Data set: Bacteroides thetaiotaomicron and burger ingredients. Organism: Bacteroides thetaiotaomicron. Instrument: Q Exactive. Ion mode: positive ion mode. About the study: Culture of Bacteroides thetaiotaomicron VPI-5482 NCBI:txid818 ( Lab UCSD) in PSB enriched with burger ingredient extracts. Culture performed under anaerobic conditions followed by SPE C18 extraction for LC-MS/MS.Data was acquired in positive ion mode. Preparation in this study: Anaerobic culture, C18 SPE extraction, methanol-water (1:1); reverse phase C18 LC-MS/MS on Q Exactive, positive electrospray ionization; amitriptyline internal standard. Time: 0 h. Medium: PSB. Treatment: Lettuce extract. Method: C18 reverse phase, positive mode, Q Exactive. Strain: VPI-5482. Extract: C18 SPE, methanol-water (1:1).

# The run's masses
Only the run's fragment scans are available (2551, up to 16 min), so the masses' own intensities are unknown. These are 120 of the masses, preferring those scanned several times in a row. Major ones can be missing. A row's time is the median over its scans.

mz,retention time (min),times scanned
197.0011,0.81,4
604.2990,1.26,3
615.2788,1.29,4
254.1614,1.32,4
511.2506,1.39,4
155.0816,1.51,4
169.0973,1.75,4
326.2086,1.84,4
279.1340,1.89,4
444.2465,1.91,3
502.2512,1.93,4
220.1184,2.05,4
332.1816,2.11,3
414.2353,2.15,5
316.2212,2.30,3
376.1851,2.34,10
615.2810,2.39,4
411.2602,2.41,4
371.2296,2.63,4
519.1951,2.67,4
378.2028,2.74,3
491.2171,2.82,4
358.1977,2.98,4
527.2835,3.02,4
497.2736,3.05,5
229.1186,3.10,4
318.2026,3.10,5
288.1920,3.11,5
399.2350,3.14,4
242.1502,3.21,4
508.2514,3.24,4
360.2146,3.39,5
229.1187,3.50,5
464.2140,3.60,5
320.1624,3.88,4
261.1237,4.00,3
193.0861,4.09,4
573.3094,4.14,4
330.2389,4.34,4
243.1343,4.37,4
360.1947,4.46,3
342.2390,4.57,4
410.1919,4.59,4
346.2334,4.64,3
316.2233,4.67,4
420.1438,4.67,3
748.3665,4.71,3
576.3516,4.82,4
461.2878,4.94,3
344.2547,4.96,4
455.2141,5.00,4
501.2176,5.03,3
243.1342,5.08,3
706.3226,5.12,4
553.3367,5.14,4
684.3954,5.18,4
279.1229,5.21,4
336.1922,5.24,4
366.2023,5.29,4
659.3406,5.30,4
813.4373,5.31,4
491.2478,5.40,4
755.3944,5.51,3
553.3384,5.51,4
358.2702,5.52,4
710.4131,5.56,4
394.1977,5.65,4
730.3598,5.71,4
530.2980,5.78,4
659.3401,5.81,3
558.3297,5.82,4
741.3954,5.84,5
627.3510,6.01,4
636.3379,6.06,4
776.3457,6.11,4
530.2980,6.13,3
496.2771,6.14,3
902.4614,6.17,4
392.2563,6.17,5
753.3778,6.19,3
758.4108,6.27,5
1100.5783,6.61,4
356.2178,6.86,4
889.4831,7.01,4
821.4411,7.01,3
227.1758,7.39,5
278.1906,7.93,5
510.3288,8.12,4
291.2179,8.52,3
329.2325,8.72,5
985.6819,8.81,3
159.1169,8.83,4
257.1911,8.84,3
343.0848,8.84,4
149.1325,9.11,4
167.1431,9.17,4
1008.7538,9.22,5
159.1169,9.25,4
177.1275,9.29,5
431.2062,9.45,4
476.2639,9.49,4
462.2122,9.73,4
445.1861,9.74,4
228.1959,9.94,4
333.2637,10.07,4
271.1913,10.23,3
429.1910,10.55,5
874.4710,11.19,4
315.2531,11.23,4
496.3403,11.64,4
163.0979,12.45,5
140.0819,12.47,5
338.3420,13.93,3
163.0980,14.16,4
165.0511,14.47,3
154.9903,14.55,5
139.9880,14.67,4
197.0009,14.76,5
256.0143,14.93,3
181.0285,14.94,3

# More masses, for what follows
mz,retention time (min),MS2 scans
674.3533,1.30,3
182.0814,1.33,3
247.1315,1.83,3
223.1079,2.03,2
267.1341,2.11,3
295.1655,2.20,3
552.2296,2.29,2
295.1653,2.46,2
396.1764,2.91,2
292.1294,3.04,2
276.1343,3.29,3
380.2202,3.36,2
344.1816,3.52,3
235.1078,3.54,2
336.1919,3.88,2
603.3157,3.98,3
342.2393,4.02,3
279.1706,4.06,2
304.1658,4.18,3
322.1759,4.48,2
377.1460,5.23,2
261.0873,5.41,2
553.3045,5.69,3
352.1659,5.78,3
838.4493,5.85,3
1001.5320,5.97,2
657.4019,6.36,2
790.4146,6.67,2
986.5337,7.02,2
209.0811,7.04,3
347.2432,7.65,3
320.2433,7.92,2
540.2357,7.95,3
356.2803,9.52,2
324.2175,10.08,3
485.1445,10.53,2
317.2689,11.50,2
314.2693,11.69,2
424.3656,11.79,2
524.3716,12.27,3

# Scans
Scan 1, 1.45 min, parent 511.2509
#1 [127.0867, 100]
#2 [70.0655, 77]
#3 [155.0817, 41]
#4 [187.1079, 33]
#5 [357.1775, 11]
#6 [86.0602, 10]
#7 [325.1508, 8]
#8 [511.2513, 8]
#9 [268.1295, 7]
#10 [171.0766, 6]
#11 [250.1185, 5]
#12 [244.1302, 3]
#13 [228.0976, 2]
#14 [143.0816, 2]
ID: Tentatively CC(NC(=O)C1CCCN1C(=O)CNC(=O)C1CC(O)CN1C(=O)C1CCCN1C(=O)CN)C(=O)O or a related isomer (C22H34N6O8, [M+H]+).
Peak assignments:
70.0655 C4H8N+
86.0602 C4H8NO+
127.0867 C6H11N2O+
155.0817 C7H11N2O2+
171.0766 C7H11N2O3+
187.1079 C8H15N2O3+
250.1185 C12H16N3O3+
268.1295 C12H18N3O4+
325.1508 C14H21N4O5+
357.1775 C15H25N4O6+
511.2513 C22H35N6O8+ precursor

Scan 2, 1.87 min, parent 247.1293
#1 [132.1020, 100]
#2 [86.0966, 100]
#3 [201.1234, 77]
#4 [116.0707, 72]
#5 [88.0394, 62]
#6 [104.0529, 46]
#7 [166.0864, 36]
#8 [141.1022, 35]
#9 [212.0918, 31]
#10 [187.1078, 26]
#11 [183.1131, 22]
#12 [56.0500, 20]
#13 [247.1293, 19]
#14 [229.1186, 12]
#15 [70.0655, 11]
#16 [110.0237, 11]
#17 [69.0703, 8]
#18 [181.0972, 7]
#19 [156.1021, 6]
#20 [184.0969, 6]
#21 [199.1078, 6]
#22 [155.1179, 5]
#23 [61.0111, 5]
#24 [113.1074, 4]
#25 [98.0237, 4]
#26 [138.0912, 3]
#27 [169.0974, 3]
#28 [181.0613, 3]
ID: [M+H]+, C10H18N2O5, CC(C)CC(NC(=O)C(N)CC(=O)O)C(=O)O, aspartylleucine [level 2] Isomers are not excluded.
Peak assignments:
56.0500 C3H6N+
69.0703 C5H9+
70.0655 C4H8N+
86.0966 C5H12N+
88.0394 C3H6NO2+
98.0237 C4H4NO2+
110.0237 C5H4NO2+
113.1074 C6H13N2+
116.0707 C5H10NO2+
132.1020 C6H14NO2+
141.1022 C7H13N2O+
155.1179 C8H15N2O+ (C2H4O4 lost)
156.1021 C8H14NO2+ (C2H5NO3 lost)
166.0864 C9H12NO2+
169.0974 C8H13N2O2+ (C2H6O3 lost)
183.1131 C9H15N2O2+ (CH2O2 + H2O lost)
184.0969 C9H14NO3+ (CH5NO2 lost)
187.1078 C8H15N2O3+ (C2H4O2 lost)
201.1234 C9H17N2O3+ (CH2O2 lost)
212.0918 C10H14NO4+ (H2O + NH3 lost)
229.1186 C10H17N2O4+ (H2O lost)
247.1293 C10H19N2O5+ precursor

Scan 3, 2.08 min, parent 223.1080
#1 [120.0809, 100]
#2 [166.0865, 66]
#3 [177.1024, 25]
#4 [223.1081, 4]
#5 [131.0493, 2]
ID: Level 2: Glycyl-L-phenylalanine | C11H14N2O3 | [M+H]+ | NCC(=O)NC(Cc1ccccc1)C(=O)O. Class: Organic acids and derivatives / Carboxylic acids and derivatives.
Peak assignments:
120.0809 C8H10N+ phenylalanine immonium
131.0493 C9H7O+ (C2H8N2O2 lost)
166.0865 C9H12NO2+ (C2H3NO lost)
177.1024 C10H13N2O+ (CH2O2 lost)
223.1081 C11H15N2O3+ precursor

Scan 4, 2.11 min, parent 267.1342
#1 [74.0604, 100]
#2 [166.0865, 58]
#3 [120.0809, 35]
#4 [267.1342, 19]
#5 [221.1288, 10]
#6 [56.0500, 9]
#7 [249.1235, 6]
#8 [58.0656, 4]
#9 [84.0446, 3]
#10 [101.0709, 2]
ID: Level 2: H-Thr-Phe-OH | C13H18N2O4 | [M+H]+ | CC(O)C(N)C(=O)NC(Cc1ccccc1)C(=O)O. Compound class: Organic acids and derivatives > Carboxylic acids and derivatives.
Peak assignments:
56.0500 C3H6N+
58.0656 C3H8N+
74.0604 C3H8NO+
84.0446 C4H6NO+
101.0709 C4H9N2O+
120.0809 C8H10N+ phenylalanine immonium
166.0865 C9H12NO2+
221.1288 C12H17N2O2+ (CH2O2 lost)
249.1235 C13H17N2O3+ (H2O lost)
267.1342 C13H19N2O4+ precursor

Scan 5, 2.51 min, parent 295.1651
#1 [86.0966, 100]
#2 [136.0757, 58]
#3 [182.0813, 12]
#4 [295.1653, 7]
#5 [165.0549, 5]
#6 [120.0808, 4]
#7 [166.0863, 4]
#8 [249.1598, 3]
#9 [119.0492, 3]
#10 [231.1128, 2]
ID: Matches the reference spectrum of Ile-Tyr. Formula C15H22N2O4, ion [M+H]+, structure CCC(C)C(N)C(=O)NC(Cc1ccc(O)cc1)C(=O)O. Isomers are not excluded. (Organic acids and derivatives / Carboxylic acids and derivatives).
Peak assignments:
86.0966 C5H12N+
119.0492 C8H7O+
120.0808 C8H10N+
136.0757 C8H10NO+
165.0549 C9H9O3+
182.0813 C9H12NO3+
249.1598 C14H21N2O2+ (CH2O2 lost)
295.1653 C15H23N2O4+ precursor

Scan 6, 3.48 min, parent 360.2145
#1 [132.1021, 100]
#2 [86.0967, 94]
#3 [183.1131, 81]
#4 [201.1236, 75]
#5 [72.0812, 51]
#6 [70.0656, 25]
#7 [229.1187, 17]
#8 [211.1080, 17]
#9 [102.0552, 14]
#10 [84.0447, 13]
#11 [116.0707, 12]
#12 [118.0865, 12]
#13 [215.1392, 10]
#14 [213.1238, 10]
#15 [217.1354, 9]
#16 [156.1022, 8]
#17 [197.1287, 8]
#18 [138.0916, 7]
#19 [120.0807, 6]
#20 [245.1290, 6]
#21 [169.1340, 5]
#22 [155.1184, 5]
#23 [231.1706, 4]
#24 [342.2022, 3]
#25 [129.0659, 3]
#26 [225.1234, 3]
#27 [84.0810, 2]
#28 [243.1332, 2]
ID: Tentatively Glu-Val-Ile, CCC(C)C(NC(=O)C(NC(=O)C(N)CCC(=O)O)C(C)C)C(=O)O or a related isomer (C16H29N3O6, [M+H]+).
Chance of each structure for C16H29N3O6 [M+H]+:
Glu-Val-Ile, CCC(C)C(NC(=O)C(NC(=O)C(N)CCC(=O)O)C(C)C)C(=O)O (0.25)
Glu-Val-Leu, CC(C)CC(NC(=O)C(NC(=O)C(N)CCC(=O)O)C(C)C)C(=O)O (0.13)
something else (0.62)
Peak assignments:
70.0656 C4H8N+
72.0812 C4H10N+
84.0447 C4H6NO+
86.0967 C5H12N+
102.0552 C4H8NO2+
116.0707 C5H10NO2+
118.0865 C5H12NO2+
120.0807 C8H10N+
132.1021 C6H14NO2+
138.0916 C8H12NO+
155.1184 C8H15N2O+
156.1022 C8H14NO2+
169.1340 C9H17N2O+
183.1131 C9H15N2O2+
197.1287 C10H17N2O2+
201.1236 C9H17N2O3+
211.1080 C10H15N2O3+
213.1238 C10H17N2O3+
215.1392 C10H19N2O3+
229.1187 C10H17N2O4+
245.1290 C14H17N2O2+

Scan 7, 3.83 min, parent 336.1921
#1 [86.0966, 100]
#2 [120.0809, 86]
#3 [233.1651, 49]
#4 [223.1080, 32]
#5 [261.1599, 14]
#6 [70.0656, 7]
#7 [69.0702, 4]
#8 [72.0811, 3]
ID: Tentatively Leu-Phe-Gly, CC(C)CC(N)C(=O)NC(Cc1ccccc1)C(=O)NCC(=O)O or a related isomer (C17H25N3O4, [M+H]+). Likely class: Polypeptides.
Chance of each structure for C17H25N3O4 [M+H]+:
Leu-Phe-Gly, CC(C)CC(N)C(=O)NC(Cc1ccccc1)C(=O)NCC(=O)O (0.36)
Ile-Phe-Gly, CCC(C)C(N)C(=O)NC(Cc1ccccc1)C(=O)NCC(=O)O (0.07)
something else (0.57)
Peak assignments:
69.0702 C5H9+
70.0656 C4H8N+
86.0966 C5H12N+
120.0809 C8H10N+
223.1080 C11H15N2O3+
233.1651 C14H21N2O+
261.1599 C15H21N2O2+ (C2H5NO2 lost)

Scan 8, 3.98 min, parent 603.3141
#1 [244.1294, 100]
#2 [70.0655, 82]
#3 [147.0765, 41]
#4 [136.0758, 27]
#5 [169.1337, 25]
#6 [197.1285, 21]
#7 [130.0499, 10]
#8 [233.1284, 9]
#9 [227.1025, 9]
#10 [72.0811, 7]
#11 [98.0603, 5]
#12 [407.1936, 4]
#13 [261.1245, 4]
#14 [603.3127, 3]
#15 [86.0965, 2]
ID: [M+H]+ of C29H42N6O8; probably CC(C)C(N)C(=O)N1CCCC1C(=O)NC(Cc1ccc(O)cc1)C(=O)N1CCCC1C(=O)NC(CCC(N)=O)C(=O)O or a near isomer. Likely class: Polypeptides.
Peak assignments:
70.0655 C4H8N+
72.0811 C4H10N+
98.0603 C5H8NO+
130.0499 C5H8NO3+
136.0758 C8H10NO+
147.0765 C5H11N2O3+
169.1337 C9H17N2O+
197.1285 C10H17N2O2+
227.1025 C10H15N2O4+
233.1284 C13H17N2O2+
244.1294 C10H18N3O4+
261.1245 C14H17N2O3+
407.1936 C19H27N4O6+
603.3127 C29H43N6O8+ precursor

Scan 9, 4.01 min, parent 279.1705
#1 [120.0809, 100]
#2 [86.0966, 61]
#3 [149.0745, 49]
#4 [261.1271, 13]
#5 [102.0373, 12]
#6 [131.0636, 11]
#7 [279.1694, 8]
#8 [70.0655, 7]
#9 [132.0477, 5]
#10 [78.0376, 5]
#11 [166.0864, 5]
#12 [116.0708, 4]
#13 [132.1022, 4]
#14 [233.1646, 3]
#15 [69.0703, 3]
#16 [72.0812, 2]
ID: Tentatively H-Leu-Phe-OH, CC(C)CC(N)C(=O)NC(Cc1ccccc1)C(=O)O or a related isomer (C15H22N2O3, [M+H]+). Likely class: Carboxylic acids and derivatives.
Chance of each structure for C15H22N2O3 [M+H]+:
H-Leu-Phe-OH, CC(C)CC(N)C(=O)NC(Cc1ccccc1)C(=O)O (0.25)
Phenylalanylisoleucine, CCC(C)C(NC(=O)C(N)Cc1ccccc1)C(=O)O (0.11)
H-Ile-Phe, CCC(C)C(N)C(=O)NC(Cc1ccccc1)C(=O)O (0.08)
H-Phe-Leu-OH, CC(C)CC(NC(=O)C(N)Cc1ccccc1)C(=O)O (0.03)
something else (0.53)
Peak assignments:
70.0655 C4H8N+
86.0966 C5H12N+
120.0809 C8H10N+
166.0864 C9H12NO2+
279.1694 C15H23N2O3+ precursor

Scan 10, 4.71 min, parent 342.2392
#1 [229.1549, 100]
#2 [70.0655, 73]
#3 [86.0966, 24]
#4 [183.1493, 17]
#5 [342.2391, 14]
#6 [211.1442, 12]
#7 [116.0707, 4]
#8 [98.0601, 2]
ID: [M+H]+ of diprotin A (C17H31N3O4); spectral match. CCC(C)C(N)C(=O)N1CCCC1C(=O)NC(C(=O)O)C(C)CC A positional isomer or stereoisomer could give the same spectrum. Belongs to Organic acids and derivatives / Carboxylic acids and derivatives.
Peak assignments:
70.0655 C4H8N+
86.0966 C5H12N+
98.0601 C5H8NO+
183.1493 C10H19N2O+
211.1442 C11H19N2O2+
229.1549 C11H21N2O3+
342.2391 C17H32N3O4+ precursor

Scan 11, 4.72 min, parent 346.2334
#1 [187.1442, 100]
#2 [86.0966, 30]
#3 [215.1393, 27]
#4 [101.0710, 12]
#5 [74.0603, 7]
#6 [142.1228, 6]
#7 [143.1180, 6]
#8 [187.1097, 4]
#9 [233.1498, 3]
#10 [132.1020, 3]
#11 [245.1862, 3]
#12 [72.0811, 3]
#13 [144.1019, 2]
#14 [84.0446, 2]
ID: Tentatively Thr-Ile-Leu, CCC(C)C(NC(=O)C(N)C(C)O)C(=O)NC(CC(C)C)C(=O)O or a related isomer (C16H31N3O5, [M+H]+). Likely class: Polypeptides.
Chance of each structure for C16H31N3O5 [M+H]+:
Thr-Ile-Leu, CCC(C)C(NC(=O)C(N)C(C)O)C(=O)NC(CC(C)C)C(=O)O (0.09)
Thr-Ile-Ile, CCC(C)C(NC(=O)C(NC(=O)C(N)C(C)O)C(C)CC)C(=O)O (0.05)
Thr-Leu-Leu, CC(C)CC(NC(=O)C(CC(C)C)NC(=O)C(N)C(C)O)C(=O)O (0.05)
Thr-Leu-Ile, CCC(C)C(NC(=O)C(CC(C)C)NC(=O)C(N)C(C)O)C(=O)O (0.04)
something else (0.77)
Peak assignments:
74.0603 C3H8NO+
86.0966 C5H12N+
101.0710 C4H9N2O+
142.1228 C8H16NO+
143.1180 C7H15N2O+
187.1442 C9H19N2O2+
215.1393 C10H19N2O3+

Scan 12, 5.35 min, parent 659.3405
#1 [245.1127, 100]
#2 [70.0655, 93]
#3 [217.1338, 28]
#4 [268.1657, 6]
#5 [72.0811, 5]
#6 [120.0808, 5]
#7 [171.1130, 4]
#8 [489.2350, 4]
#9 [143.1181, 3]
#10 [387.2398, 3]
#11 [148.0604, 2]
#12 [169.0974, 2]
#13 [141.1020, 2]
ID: [M+H]+ of C32H46N6O9; probably CC(NC(=O)C(N)C(C)C)C(=O)N1CCCC1C(=O)NC(Cc1ccccc1)C(=O)N1CCCC1C(=O)NC(CCC(=O)O)C(=O)O or a near isomer.
Peak assignments:
70.0655 C4H8N+
72.0811 C4H10N+
120.0808 C8H10N+
171.1130 C8H15N2O2+
217.1338 C13H17N2O+
245.1127 C10H17N2O5+
268.1657 C13H22N3O3+

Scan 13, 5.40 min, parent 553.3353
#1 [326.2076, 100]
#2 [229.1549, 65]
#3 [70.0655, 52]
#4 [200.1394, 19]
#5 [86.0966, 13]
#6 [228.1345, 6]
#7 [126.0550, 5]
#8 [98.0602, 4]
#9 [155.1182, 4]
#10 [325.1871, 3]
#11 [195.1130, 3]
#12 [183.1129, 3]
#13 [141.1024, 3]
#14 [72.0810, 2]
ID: Tentatively CCC(C)C(NC(=O)C(N)CC(N)=O)C(=O)N1CCCC1C(=O)N1CCCC1C(=O)NC(CC(C)C)C(=O)O or a related isomer (C26H44N6O7, [M+H]+). Likely class: Polypeptides. A better scan would help confirm this.
Peak assignments:
70.0655 C4H8N+
86.0966 C5H12N+
98.0602 C5H8NO+
126.0550 C6H8NO2+
200.1394 C9H18N3O2+
228.1345 C10H18N3O3+
229.1549 C11H21N2O3+
326.2076 C16H28N3O4+

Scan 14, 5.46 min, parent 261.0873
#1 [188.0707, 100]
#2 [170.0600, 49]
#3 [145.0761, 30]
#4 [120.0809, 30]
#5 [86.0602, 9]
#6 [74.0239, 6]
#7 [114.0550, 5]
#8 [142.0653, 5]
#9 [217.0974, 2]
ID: [M+H]+ of C13H12N2O4, probably O=C(O)C1Cc2c([nH]c3ccccc23)C(C(=O)O)N1.
Chance of each structure for C13H12N2O4 [M+H]+:
O=C(O)C1Cc2c([nH]c3ccccc23)C(C(=O)O)N1 (0.72)
something else (0.28)
Peak assignments:
74.0239 C2H4NO2+
86.0602 C4H8NO+
114.0550 C5H8NO2+
120.0809 C8H10N+
142.0653 C10H8N+
145.0761 C9H9N2+
170.0600 C11H8NO+ (C2H5NO3 lost)
188.0707 C11H10NO2+ (C2H3NO2 lost)

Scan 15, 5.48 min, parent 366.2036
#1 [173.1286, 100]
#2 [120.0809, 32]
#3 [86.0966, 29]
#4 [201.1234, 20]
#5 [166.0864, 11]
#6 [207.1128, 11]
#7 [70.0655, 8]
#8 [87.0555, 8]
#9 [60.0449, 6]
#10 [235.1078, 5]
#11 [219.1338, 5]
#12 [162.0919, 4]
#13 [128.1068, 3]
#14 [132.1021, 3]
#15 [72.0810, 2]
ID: Tentatively Ser-Leu-Phe, CC(C)CC(NC(=O)C(N)CO)C(=O)NC(Cc1ccccc1)C(=O)O or a related isomer (C18H27N3O5, [M+H]+). Likely class: Polypeptides.
Chance of each structure for C18H27N3O5 [M+H]+:
Ser-Leu-Phe, CC(C)CC(NC(=O)C(N)CO)C(=O)NC(Cc1ccccc1)C(=O)O (0.26)
Ser-Ile-Phe, CCC(C)C(NC(=O)C(N)CO)C(=O)NC(Cc1ccccc1)C(=O)O (0.07)
something else (0.67)
Peak assignments:
60.0449 C2H6NO+
70.0655 C4H8N+
86.0966 C5H12N+
87.0555 C3H7N2O+
120.0809 C8H10N+
166.0864 C9H12NO2+
173.1286 C8H17N2O2+
201.1234 C9H17N2O3+
207.1128 C11H15N2O2+
219.1338 C9H19N2O4+
235.1078 C12H15N2O3+

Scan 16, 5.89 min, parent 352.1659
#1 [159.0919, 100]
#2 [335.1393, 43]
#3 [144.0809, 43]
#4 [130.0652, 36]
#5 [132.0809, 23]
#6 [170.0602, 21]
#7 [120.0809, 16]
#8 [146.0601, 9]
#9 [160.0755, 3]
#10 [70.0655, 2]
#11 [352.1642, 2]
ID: [M+H]+ of Trp-Phe (C20H21N3O3); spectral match. NC(Cc1c[nH]c2ccccc12)C(=O)NC(Cc1ccccc1)C(=O)O. Compound class: Carboxylic acids and derivatives.
Peak assignments:
120.0809 C8H10N+ phenylalanine immonium
130.0652 C9H8N+ indolylmethyl (quinolinium)
132.0809 C9H10N+
144.0809 C10H10N+
146.0601 C9H8NO+
159.0919 C10H11N2+ tryptophan immonium
160.0755 C10H10NO+
170.0602 C11H8NO+
335.1393 C20H19N2O3+ (NH3 lost)
352.1642 C20H22N3O3+ precursor

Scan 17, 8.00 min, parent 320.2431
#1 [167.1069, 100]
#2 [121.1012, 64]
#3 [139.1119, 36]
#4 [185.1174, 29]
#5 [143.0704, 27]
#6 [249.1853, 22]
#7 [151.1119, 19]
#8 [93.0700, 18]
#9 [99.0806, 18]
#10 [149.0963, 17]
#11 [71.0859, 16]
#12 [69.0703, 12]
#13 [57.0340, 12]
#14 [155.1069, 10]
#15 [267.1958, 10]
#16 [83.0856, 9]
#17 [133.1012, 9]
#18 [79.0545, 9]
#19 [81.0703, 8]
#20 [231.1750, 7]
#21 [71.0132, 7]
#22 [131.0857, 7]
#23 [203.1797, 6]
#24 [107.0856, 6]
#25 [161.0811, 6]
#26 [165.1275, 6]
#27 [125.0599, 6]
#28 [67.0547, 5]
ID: Tentatively the lipid FA 16:1;O3 (C16H30O5, [M+NH4]+).
Peak assignments:
57.0340 C3H5O+
67.0547 C5H7+
69.0703 C5H9+
71.0132 C3H3O2+
71.0859 C5H11+
79.0545 C6H7+
81.0703 C6H9+
83.0856 C6H11+
93.0700 C7H9+
99.0806 C6H11O+
107.0856 C8H11+
121.1012 C9H13+
125.0599 C7H9O2+
131.0857 C10H11+
133.1012 C10H13+
139.1119 C9H15O+
143.0704 C7H11O3+
149.0963 C10H13O+
151.1119 C10H15O+
155.1069 C9H15O2+
161.0811 C7H13O4+
165.1275 C11H17O+
167.1069 C10H15O2+
203.1797 C15H23+
231.1750 C16H23O+
249.1853 C16H25O2+
267.1958 C16H27O3+ (2 H2O + NH3 lost)

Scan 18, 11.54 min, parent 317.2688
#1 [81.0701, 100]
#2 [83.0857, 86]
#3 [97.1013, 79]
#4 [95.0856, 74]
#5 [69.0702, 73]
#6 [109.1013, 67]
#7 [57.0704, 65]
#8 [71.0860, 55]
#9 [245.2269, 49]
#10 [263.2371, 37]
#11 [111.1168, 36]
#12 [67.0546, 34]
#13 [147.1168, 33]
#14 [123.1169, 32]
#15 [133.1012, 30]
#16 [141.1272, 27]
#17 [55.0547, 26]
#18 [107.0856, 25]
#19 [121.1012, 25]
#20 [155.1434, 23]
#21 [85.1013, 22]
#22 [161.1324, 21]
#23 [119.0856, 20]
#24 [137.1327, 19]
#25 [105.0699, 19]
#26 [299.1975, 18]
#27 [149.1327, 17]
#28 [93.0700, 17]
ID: Tentative: 9,10-Dihydroxystearic acid (C18H36O4, [M+H]+), CCCCCCCCC(O)C(O)CCCCCCCC(=O)O, or a close isomer. In shorthand, FA 18:0;O2. Branching and double-bond position are not determined by this spectrum.
Peak assignments:
55.0547 C4H7+
57.0704 C4H9+
67.0546 C5H7+
69.0702 C5H9+
71.0860 C5H11+
81.0701 C6H9+
83.0857 C6H11+
95.0856 C7H11+
97.1013 C7H13+
109.1013 C8H13+
263.2371 C18H31O+ (3 H2O lost)

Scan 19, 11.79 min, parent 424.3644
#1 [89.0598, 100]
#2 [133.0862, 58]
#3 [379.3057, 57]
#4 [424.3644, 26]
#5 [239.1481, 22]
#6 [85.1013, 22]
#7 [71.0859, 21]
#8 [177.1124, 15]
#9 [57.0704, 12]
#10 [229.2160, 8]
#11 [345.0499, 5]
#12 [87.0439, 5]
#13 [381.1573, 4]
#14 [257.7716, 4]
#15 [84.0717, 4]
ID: Tentatively Laureth-5, CCCCCCCCCCCCOCCOCCOCCOCCOCCO or a related isomer (C22H46O6, [M+NH4]+). Likely class: Organooxygen compounds.
Peak assignments:
57.0704 C4H9+
71.0859 C5H11+
85.1013 C6H13+
87.0439 C4H7O2+
229.2160 C14H29O2+
239.1481 C10H23O6+
379.3057 C20H43O6+ (C2H7N lost)
424.3644 C22H50NO6+ precursor

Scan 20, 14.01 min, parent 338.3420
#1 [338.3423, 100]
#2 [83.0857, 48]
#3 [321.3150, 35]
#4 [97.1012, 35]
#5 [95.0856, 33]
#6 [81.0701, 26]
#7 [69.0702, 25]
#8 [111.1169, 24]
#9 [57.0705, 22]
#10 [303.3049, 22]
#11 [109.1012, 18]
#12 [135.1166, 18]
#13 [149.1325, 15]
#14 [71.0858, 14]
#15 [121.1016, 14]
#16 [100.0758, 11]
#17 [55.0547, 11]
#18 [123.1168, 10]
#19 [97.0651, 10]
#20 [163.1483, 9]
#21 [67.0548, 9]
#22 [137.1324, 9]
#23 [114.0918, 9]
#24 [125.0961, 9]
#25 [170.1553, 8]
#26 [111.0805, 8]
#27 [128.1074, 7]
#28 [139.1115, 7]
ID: FA 22:1 amide, C22H43NO, [M+H]+ (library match).
Peak assignments:
55.0547 C4H7+
57.0705 C4H9+
67.0548 C5H7+
69.0702 C5H9+
71.0858 C5H11+
81.0701 C6H9+
83.0857 C6H11+
95.0856 C7H11+
97.0651 C6H9O+
97.1012 C7H13+
100.0758 C5H10NO+
109.1012 C8H13+
111.0805 C7H11O+
111.1169 C8H15+
114.0918 C6H12NO+
121.1016 C9H13+
123.1168 C9H15+
125.0961 C8H13O+
128.1074 C7H14NO+
135.1166 C10H15+
137.1324 C10H17+
139.1115 C9H15O+
149.1325 C11H17+
163.1483 C12H19+
303.3049 C22H39+ (H2O + NH3 lost)
321.3150 C22H41O+ (NH3 lost)
338.3423 C22H44NO+ precursor

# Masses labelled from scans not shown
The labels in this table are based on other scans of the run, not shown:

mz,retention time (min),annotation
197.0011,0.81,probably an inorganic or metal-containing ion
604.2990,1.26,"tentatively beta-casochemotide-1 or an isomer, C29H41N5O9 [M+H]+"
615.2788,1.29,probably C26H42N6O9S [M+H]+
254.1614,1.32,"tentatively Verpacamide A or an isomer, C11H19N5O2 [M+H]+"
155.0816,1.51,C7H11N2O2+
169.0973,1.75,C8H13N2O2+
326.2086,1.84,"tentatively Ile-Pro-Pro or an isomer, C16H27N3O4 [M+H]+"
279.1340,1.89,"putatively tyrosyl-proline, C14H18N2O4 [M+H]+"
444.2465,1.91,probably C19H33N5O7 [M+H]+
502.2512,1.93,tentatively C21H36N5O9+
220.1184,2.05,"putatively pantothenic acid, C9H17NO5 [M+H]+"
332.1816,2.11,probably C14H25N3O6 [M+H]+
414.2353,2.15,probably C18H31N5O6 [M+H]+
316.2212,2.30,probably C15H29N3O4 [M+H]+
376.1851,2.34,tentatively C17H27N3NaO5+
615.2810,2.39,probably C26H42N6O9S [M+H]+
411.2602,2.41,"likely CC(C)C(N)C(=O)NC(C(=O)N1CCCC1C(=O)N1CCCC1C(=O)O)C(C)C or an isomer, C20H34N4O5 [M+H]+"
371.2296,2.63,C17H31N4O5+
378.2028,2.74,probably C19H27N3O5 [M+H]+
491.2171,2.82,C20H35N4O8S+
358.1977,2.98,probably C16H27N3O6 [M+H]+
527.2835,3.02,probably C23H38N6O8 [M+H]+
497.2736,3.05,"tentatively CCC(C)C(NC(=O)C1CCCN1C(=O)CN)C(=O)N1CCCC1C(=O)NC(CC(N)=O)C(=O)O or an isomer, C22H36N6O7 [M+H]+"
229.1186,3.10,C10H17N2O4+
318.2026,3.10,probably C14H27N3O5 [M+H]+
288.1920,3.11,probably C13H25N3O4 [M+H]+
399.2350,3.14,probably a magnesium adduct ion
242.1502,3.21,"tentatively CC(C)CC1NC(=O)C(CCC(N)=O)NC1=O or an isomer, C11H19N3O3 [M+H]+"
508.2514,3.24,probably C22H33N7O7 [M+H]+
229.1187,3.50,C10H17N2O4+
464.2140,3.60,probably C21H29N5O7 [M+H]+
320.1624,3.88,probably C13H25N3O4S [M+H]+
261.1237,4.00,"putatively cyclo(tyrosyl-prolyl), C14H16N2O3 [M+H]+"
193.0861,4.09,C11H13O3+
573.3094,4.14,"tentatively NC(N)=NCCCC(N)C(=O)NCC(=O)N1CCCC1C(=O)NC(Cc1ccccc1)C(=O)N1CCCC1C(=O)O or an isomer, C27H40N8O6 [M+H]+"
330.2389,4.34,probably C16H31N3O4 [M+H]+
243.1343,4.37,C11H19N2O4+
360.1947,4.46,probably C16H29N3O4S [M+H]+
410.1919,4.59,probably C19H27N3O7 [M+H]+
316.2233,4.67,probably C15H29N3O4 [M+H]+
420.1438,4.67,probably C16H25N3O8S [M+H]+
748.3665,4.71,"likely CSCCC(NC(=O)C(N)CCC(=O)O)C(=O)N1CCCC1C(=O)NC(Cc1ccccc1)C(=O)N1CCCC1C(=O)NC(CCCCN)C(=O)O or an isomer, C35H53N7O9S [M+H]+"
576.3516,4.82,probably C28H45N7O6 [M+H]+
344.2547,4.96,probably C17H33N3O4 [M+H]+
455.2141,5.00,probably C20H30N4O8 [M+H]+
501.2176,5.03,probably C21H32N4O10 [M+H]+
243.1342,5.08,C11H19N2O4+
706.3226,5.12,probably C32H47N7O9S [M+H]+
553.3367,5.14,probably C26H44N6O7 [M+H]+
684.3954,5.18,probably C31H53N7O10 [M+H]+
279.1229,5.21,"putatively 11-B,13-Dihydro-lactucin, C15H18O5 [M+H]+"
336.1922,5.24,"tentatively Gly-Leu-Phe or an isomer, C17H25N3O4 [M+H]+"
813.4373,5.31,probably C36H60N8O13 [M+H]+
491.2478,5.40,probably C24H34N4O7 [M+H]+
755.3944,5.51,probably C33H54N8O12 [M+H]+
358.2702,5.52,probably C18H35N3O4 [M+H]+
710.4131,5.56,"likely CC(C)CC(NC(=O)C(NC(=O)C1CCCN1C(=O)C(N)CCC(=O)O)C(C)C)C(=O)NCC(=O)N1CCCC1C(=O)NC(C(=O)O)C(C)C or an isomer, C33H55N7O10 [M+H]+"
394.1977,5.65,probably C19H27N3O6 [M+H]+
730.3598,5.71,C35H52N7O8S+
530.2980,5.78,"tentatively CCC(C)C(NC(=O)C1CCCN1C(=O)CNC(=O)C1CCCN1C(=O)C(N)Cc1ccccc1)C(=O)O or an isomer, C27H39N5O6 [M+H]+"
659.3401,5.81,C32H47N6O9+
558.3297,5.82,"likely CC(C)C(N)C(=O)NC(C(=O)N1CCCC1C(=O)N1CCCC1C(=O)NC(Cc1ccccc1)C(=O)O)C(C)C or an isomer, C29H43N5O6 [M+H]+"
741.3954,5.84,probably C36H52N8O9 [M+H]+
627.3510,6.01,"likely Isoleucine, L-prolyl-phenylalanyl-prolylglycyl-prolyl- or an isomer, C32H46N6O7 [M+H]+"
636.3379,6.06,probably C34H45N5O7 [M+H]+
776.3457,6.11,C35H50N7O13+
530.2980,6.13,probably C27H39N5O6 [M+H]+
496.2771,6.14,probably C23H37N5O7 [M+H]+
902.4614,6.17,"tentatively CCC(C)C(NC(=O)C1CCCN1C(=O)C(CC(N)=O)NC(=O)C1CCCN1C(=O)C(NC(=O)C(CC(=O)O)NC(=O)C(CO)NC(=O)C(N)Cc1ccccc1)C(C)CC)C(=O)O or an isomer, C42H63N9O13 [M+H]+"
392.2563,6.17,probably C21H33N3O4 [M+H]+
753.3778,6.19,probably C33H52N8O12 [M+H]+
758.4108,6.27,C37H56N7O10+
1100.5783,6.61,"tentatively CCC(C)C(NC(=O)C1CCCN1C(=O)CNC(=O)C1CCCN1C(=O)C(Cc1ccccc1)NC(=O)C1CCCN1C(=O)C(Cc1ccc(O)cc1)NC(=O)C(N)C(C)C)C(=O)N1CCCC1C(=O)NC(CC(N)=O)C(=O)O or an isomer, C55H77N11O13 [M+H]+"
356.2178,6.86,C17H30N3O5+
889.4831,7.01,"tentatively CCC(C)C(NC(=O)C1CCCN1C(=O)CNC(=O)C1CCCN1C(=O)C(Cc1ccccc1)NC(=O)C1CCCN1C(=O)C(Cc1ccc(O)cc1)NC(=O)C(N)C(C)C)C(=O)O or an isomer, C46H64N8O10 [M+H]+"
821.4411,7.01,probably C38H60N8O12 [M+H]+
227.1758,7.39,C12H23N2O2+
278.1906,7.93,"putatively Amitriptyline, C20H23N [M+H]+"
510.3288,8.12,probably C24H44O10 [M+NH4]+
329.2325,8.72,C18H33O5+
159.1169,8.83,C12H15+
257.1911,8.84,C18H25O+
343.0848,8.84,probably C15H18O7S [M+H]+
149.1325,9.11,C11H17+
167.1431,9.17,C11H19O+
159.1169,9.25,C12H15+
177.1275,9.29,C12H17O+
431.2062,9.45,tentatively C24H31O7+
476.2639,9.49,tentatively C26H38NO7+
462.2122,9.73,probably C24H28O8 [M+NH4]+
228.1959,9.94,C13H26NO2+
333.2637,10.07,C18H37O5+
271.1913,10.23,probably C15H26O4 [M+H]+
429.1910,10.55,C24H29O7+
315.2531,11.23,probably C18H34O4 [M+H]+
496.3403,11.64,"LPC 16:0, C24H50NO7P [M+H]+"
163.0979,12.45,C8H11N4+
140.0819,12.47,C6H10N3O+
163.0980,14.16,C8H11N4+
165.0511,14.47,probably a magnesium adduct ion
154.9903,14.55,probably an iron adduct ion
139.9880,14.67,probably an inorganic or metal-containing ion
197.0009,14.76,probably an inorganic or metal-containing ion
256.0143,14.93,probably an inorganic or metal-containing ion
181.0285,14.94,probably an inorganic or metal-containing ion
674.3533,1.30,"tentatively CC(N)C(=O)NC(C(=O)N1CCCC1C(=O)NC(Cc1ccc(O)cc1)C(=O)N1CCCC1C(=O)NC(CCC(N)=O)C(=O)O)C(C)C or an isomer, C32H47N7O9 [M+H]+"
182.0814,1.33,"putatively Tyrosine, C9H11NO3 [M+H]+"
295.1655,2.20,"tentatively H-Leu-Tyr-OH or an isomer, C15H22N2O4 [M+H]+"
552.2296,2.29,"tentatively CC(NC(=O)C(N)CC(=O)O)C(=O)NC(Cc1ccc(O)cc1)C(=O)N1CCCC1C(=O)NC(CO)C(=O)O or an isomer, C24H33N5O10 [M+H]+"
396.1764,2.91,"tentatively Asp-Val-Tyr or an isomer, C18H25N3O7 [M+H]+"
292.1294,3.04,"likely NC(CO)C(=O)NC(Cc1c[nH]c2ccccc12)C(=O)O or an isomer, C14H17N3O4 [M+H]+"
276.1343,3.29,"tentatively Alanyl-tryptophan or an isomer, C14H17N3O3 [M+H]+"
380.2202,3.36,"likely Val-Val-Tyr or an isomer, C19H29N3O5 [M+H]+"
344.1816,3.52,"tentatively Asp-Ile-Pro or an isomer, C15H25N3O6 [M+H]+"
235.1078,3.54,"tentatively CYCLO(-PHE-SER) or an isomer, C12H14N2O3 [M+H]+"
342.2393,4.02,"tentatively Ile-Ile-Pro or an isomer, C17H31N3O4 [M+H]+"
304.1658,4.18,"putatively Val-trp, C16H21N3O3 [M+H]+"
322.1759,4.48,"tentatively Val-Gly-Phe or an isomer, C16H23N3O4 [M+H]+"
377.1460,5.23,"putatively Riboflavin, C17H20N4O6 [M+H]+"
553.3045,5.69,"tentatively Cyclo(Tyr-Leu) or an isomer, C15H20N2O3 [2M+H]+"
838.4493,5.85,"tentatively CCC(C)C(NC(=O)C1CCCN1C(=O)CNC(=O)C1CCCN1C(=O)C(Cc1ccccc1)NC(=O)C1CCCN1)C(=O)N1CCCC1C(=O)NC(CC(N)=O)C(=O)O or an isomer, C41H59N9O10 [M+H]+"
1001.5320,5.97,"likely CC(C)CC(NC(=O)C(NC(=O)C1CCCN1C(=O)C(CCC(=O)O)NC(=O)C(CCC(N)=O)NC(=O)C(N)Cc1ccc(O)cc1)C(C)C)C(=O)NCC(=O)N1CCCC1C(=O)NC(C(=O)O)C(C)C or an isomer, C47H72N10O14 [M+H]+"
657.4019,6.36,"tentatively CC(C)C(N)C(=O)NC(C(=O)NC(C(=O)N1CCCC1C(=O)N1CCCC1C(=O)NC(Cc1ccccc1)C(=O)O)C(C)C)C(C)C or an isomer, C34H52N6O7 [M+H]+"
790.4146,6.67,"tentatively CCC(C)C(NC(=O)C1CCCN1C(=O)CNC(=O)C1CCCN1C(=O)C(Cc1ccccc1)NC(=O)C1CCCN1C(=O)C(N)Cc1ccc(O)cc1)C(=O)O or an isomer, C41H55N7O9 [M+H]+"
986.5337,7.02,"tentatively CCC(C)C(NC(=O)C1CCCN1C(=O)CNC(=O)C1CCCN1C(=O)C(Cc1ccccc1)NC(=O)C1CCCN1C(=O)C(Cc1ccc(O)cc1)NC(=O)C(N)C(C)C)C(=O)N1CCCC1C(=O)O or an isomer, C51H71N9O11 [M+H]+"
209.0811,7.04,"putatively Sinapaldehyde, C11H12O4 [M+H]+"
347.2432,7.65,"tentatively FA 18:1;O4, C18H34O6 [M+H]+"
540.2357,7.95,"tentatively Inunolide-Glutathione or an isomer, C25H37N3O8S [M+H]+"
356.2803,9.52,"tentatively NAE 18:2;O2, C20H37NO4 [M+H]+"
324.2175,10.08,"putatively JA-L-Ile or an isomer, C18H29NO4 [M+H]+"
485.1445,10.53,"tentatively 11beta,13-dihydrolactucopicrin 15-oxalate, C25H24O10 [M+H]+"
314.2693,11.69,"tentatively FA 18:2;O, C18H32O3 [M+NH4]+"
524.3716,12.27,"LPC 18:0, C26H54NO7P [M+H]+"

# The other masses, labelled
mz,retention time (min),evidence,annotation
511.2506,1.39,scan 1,"tentatively CC(NC(=O)C1CCCN1C(=O)CNC(=O)C1CC(O)CN1C(=O)C1CCCN1C(=O)CN)C(=O)O or an isomer, C22H34N6O8 [M+H]+"
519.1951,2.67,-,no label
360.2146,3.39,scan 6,"tentatively Glu-Val-Ile or an isomer, C16H29N3O6 [M+H]+"
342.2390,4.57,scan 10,"putatively diprotin A or an isomer, C17H31N3O4 [M+H]+"
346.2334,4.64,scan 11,"tentatively Thr-Ile-Leu or an isomer, C16H31N3O5 [M+H]+"
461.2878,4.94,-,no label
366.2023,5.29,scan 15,"tentatively Ser-Leu-Phe or an isomer, C18H27N3O5 [M+H]+"
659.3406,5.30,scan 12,"likely CC(NC(=O)C(N)C(C)C)C(=O)N1CCCC1C(=O)NC(Cc1ccccc1)C(=O)N1CCCC1C(=O)NC(CCC(=O)O)C(=O)O or an isomer, C32H46N6O9 [M+H]+"
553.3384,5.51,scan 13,"tentatively CCC(C)C(NC(=O)C(N)CC(N)=O)C(=O)N1CCCC1C(=O)N1CCCC1C(=O)NC(CC(C)C)C(=O)O or an isomer, C26H44N6O7 [M+H]+"
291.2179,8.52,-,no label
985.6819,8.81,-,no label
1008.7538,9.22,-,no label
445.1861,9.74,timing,probably [M+H]+ of the molecule that gives 462.2122 (C24H28O8)
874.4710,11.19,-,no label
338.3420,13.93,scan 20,"putatively FA 22:1 amide, C22H43NO [M+H]+, usually a lab contaminant"
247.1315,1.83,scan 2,"putatively aspartylleucine or an isomer, C10H18N2O5 [M+H]+"
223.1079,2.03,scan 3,"putatively Glycyl-L-phenylalanine, C11H14N2O3 [M+H]+"
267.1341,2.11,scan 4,"putatively H-Thr-Phe-OH, C13H18N2O4 [M+H]+"
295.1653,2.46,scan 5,"putatively Ile-Tyr or an isomer, C15H22N2O4 [M+H]+"
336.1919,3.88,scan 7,"tentatively Leu-Phe-Gly or an isomer, C17H25N3O4 [M+H]+"
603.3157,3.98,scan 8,"likely CC(C)C(N)C(=O)N1CCCC1C(=O)NC(Cc1ccc(O)cc1)C(=O)N1CCCC1C(=O)NC(CCC(N)=O)C(=O)O or an isomer, C29H42N6O8 [M+H]+"
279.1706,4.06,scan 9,"tentatively H-Leu-Phe-OH or an isomer, C15H22N2O3 [M+H]+"
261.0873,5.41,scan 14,"likely O=C(O)C1Cc2c([nH]c3ccccc23)C(C(=O)O)N1, C13H12N2O4 [M+H]+"
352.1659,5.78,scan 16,"putatively Trp-Phe, C20H21N3O3 [M+H]+"
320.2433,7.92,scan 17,"tentatively FA 16:1;O3, C16H30O5 [M+NH4]+"
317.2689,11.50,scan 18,"tentatively 9,10-Dihydroxystearic acid or an isomer, C18H36O4 [M+H]+"
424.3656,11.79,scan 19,"tentatively Laureth-5 or an isomer, C22H46O6 [M+NH4]+, usually a lab contaminant"

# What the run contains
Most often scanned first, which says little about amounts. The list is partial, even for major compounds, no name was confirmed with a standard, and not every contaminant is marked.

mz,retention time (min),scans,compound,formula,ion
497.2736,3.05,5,tentatively CCC(C)C(NC(=O)C1CCCN1C(=O)CN)C(=O)N1CCCC1C(=O)NC(CC(N)=O)C(=O)O or an isomer,C22H36N6O7,[M+H]+
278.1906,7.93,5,putatively Amitriptyline,C20H23N,[M+H]+
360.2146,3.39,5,tentatively Glu-Val-Ile or an isomer,C16H29N3O6,[M+H]+
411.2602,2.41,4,likely CC(C)C(N)C(=O)NC(C(=O)N1CCCC1C(=O)N1CCCC1C(=O)O)C(C)C or an isomer,C20H34N4O5,[M+H]+
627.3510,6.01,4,"likely Isoleucine, L-prolyl-phenylalanyl-prolylglycyl-prolyl- or an isomer",C32H46N6O7,[M+H]+
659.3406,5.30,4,likely CC(NC(=O)C(N)C(C)C)C(=O)N1CCCC1C(=O)NC(Cc1ccccc1)C(=O)N1CCCC1C(=O)NC(CCC(=O)O)C(=O)O or an isomer,C32H46N6O9,[M+H]+
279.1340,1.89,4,putatively tyrosyl-proline,C14H18N2O4,[M+H]+
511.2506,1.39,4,tentatively CC(NC(=O)C1CCCN1C(=O)CNC(=O)C1CC(O)CN1C(=O)C1CCCN1C(=O)CN)C(=O)O or an isomer,C22H34N6O8,[M+H]+
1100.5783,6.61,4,tentatively CCC(C)C(NC(=O)C1CCCN1C(=O)CNC(=O)C1CCCN1C(=O)C(Cc1ccccc1)NC(=O)C1CCCN1C(=O)C(Cc1ccc(O)cc1)NC(=O)C(N)C(C)C)C(=O)N1CCCC1C(=O)NC(CC(N)=O)C(=O)O or an isomer,C55H77N11O13,[M+H]+
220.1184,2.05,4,putatively pantothenic acid,C9H17NO5,[M+H]+
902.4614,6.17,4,tentatively CCC(C)C(NC(=O)C1CCCN1C(=O)C(CC(N)=O)NC(=O)C1CCCN1C(=O)C(NC(=O)C(CC(=O)O)NC(=O)C(CO)NC(=O)C(N)Cc1ccccc1)C(C)CC)C(=O)O or an isomer,C42H63N9O13,[M+H]+
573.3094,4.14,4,tentatively NC(N)=NCCCC(N)C(=O)NCC(=O)N1CCCC1C(=O)NC(Cc1ccccc1)C(=O)N1CCCC1C(=O)O or an isomer,C27H40N8O6,[M+H]+
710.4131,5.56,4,likely CC(C)CC(NC(=O)C(NC(=O)C1CCCN1C(=O)C(N)CCC(=O)O)C(C)C)C(=O)NCC(=O)N1CCCC1C(=O)NC(C(=O)O)C(C)C or an isomer,C33H55N7O10,[M+H]+
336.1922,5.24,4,tentatively Gly-Leu-Phe or an isomer,C17H25N3O4,[M+H]+
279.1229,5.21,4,"putatively 11-B,13-Dihydro-lactucin",C15H18O5,[M+H]+
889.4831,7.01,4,tentatively CCC(C)C(NC(=O)C1CCCN1C(=O)CNC(=O)C1CCCN1C(=O)C(Cc1ccccc1)NC(=O)C1CCCN1C(=O)C(Cc1ccc(O)cc1)NC(=O)C(N)C(C)C)C(=O)O or an isomer,C46H64N8O10,[M+H]+
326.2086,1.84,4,tentatively Ile-Pro-Pro or an isomer,C16H27N3O4,[M+H]+
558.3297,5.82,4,likely CC(C)C(N)C(=O)NC(C(=O)N1CCCC1C(=O)N1CCCC1C(=O)NC(Cc1ccccc1)C(=O)O)C(C)C or an isomer,C29H43N5O6,[M+H]+
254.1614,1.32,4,tentatively Verpacamide A or an isomer,C11H19N5O2,[M+H]+
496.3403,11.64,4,LPC 16:0,C24H50NO7P,[M+H]+
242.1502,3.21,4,tentatively CC(C)CC1NC(=O)C(CCC(N)=O)NC1=O or an isomer,C11H19N3O3,[M+H]+
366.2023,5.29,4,tentatively Ser-Leu-Phe or an isomer,C18H27N3O5,[M+H]+
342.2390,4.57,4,putatively diprotin A or an isomer,C17H31N3O4,[M+H]+
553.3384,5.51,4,tentatively CCC(C)C(NC(=O)C(N)CC(N)=O)C(=O)N1CCCC1C(=O)N1CCCC1C(=O)NC(CC(C)C)C(=O)O or an isomer,C26H44N6O7,[M+H]+
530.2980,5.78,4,tentatively CCC(C)C(NC(=O)C1CCCN1C(=O)CNC(=O)C1CCCN1C(=O)C(N)Cc1ccccc1)C(=O)O or an isomer,C27H39N5O6,[M+H]+
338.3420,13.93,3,"putatively FA 22:1 amide, usually a lab contaminant",C22H43NO,[M+H]+
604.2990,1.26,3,tentatively beta-casochemotide-1 or an isomer,C29H41N5O9,[M+H]+
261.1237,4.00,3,putatively cyclo(tyrosyl-prolyl),C14H16N2O3,[M+H]+
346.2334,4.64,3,tentatively Thr-Ile-Leu or an isomer,C16H31N3O5,[M+H]+
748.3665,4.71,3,likely CSCCC(NC(=O)C(N)CCC(=O)O)C(=O)N1CCCC1C(=O)NC(Cc1ccccc1)C(=O)N1CCCC1C(=O)NC(CCCCN)C(=O)O or an isomer,C35H53N7O9S,[M+H]+
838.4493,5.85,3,tentatively CCC(C)C(NC(=O)C1CCCN1C(=O)CNC(=O)C1CCCN1C(=O)C(Cc1ccccc1)NC(=O)C1CCCN1)C(=O)N1CCCC1C(=O)NC(CC(N)=O)C(=O)O or an isomer,C41H59N9O10,[M+H]+
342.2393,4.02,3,tentatively Ile-Ile-Pro or an isomer,C17H31N3O4,[M+H]+
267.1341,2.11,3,putatively H-Thr-Phe-OH,C13H18N2O4,[M+H]+
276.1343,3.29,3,tentatively Alanyl-tryptophan or an isomer,C14H17N3O3,[M+H]+
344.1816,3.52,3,tentatively Asp-Ile-Pro or an isomer,C15H25N3O6,[M+H]+
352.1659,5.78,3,putatively Trp-Phe,C20H21N3O3,[M+H]+
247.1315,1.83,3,putatively aspartylleucine or an isomer,C10H18N2O5,[M+H]+
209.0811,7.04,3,putatively Sinapaldehyde,C11H12O4,[M+H]+
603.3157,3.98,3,likely CC(C)C(N)C(=O)N1CCCC1C(=O)NC(Cc1ccc(O)cc1)C(=O)N1CCCC1C(=O)NC(CCC(N)=O)C(=O)O or an isomer,C29H42N6O8,[M+H]+
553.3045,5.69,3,tentatively Cyclo(Tyr-Leu) or an isomer,C15H20N2O3,[2M+H]+
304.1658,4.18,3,putatively Val-trp,C16H21N3O3,[M+H]+
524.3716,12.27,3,LPC 18:0,C26H54NO7P,[M+H]+
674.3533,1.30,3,tentatively CC(N)C(=O)NC(C(=O)N1CCCC1C(=O)NC(Cc1ccc(O)cc1)C(=O)N1CCCC1C(=O)NC(CCC(N)=O)C(=O)O)C(C)C or an isomer,C32H47N7O9,[M+H]+
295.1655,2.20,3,tentatively H-Leu-Tyr-OH or an isomer,C15H22N2O4,[M+H]+
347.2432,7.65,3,tentatively FA 18:1;O4,C18H34O6,[M+H]+
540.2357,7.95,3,tentatively Inunolide-Glutathione or an isomer,C25H37N3O8S,[M+H]+
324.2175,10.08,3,putatively JA-L-Ile or an isomer,C18H29NO4,[M+H]+
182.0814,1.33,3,putatively Tyrosine,C9H11NO3,[M+H]+
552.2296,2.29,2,tentatively CC(NC(=O)C(N)CC(=O)O)C(=O)NC(Cc1ccc(O)cc1)C(=O)N1CCCC1C(=O)NC(CO)C(=O)O or an isomer,C24H33N5O10,[M+H]+
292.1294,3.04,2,likely NC(CO)C(=O)NC(Cc1c[nH]c2ccccc12)C(=O)O or an isomer,C14H17N3O4,[M+H]+
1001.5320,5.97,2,likely CC(C)CC(NC(=O)C(NC(=O)C1CCCN1C(=O)C(CCC(=O)O)NC(=O)C(CCC(N)=O)NC(=O)C(N)Cc1ccc(O)cc1)C(C)C)C(=O)NCC(=O)N1CCCC1C(=O)NC(C(=O)O)C(C)C or an isomer,C47H72N10O14,[M+H]+
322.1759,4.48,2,tentatively Val-Gly-Phe or an isomer,C16H23N3O4,[M+H]+
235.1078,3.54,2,tentatively CYCLO(-PHE-SER) or an isomer,C12H14N2O3,[M+H]+
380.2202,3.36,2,likely Val-Val-Tyr or an isomer,C19H29N3O5,[M+H]+
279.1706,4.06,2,tentatively H-Leu-Phe-OH or an isomer,C15H22N2O3,[M+H]+
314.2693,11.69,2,tentatively FA 18:2;O,C18H32O3,[M+NH4]+
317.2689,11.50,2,"tentatively 9,10-Dihydroxystearic acid or an isomer",C18H36O4,[M+H]+
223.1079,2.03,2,putatively Glycyl-L-phenylalanine,C11H14N2O3,[M+H]+
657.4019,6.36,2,tentatively CC(C)C(N)C(=O)NC(C(=O)NC(C(=O)N1CCCC1C(=O)N1CCCC1C(=O)NC(Cc1ccccc1)C(=O)O)C(C)C)C(C)C or an isomer,C34H52N6O7,[M+H]+
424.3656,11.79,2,"tentatively Laureth-5 or an isomer, usually a lab contaminant",C22H46O6,[M+NH4]+
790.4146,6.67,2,tentatively CCC(C)C(NC(=O)C1CCCN1C(=O)CNC(=O)C1CCCN1C(=O)C(Cc1ccccc1)NC(=O)C1CCCN1C(=O)C(N)Cc1ccc(O)cc1)C(=O)O or an isomer,C41H55N7O9,[M+H]+
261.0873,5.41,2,likely O=C(O)C1Cc2c([nH]c3ccccc23)C(C(=O)O)N1,C13H12N2O4,[M+H]+
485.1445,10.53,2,"tentatively 11beta,13-dihydrolactucopicrin 15-oxalate",C25H24O10,[M+H]+
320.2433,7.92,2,tentatively FA 16:1;O3,C16H30O5,[M+NH4]+
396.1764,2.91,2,tentatively Asp-Val-Tyr or an isomer,C18H25N3O7,[M+H]+
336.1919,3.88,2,tentatively Leu-Phe-Gly or an isomer,C17H25N3O4,[M+H]+
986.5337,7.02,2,tentatively CCC(C)C(NC(=O)C1CCCN1C(=O)CNC(=O)C1CCCN1C(=O)C(Cc1ccccc1)NC(=O)C1CCCN1C(=O)C(Cc1ccc(O)cc1)NC(=O)C(N)C(C)C)C(=O)N1CCCC1C(=O)O or an isomer,C51H71N9O11,[M+H]+
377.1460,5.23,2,putatively Riboflavin,C17H20N4O6,[M+H]+
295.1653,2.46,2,putatively Ile-Tyr or an isomer,C15H22N2O4,[M+H]+
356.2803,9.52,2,tentatively NAE 18:2;O2,C20H37NO4,[M+H]+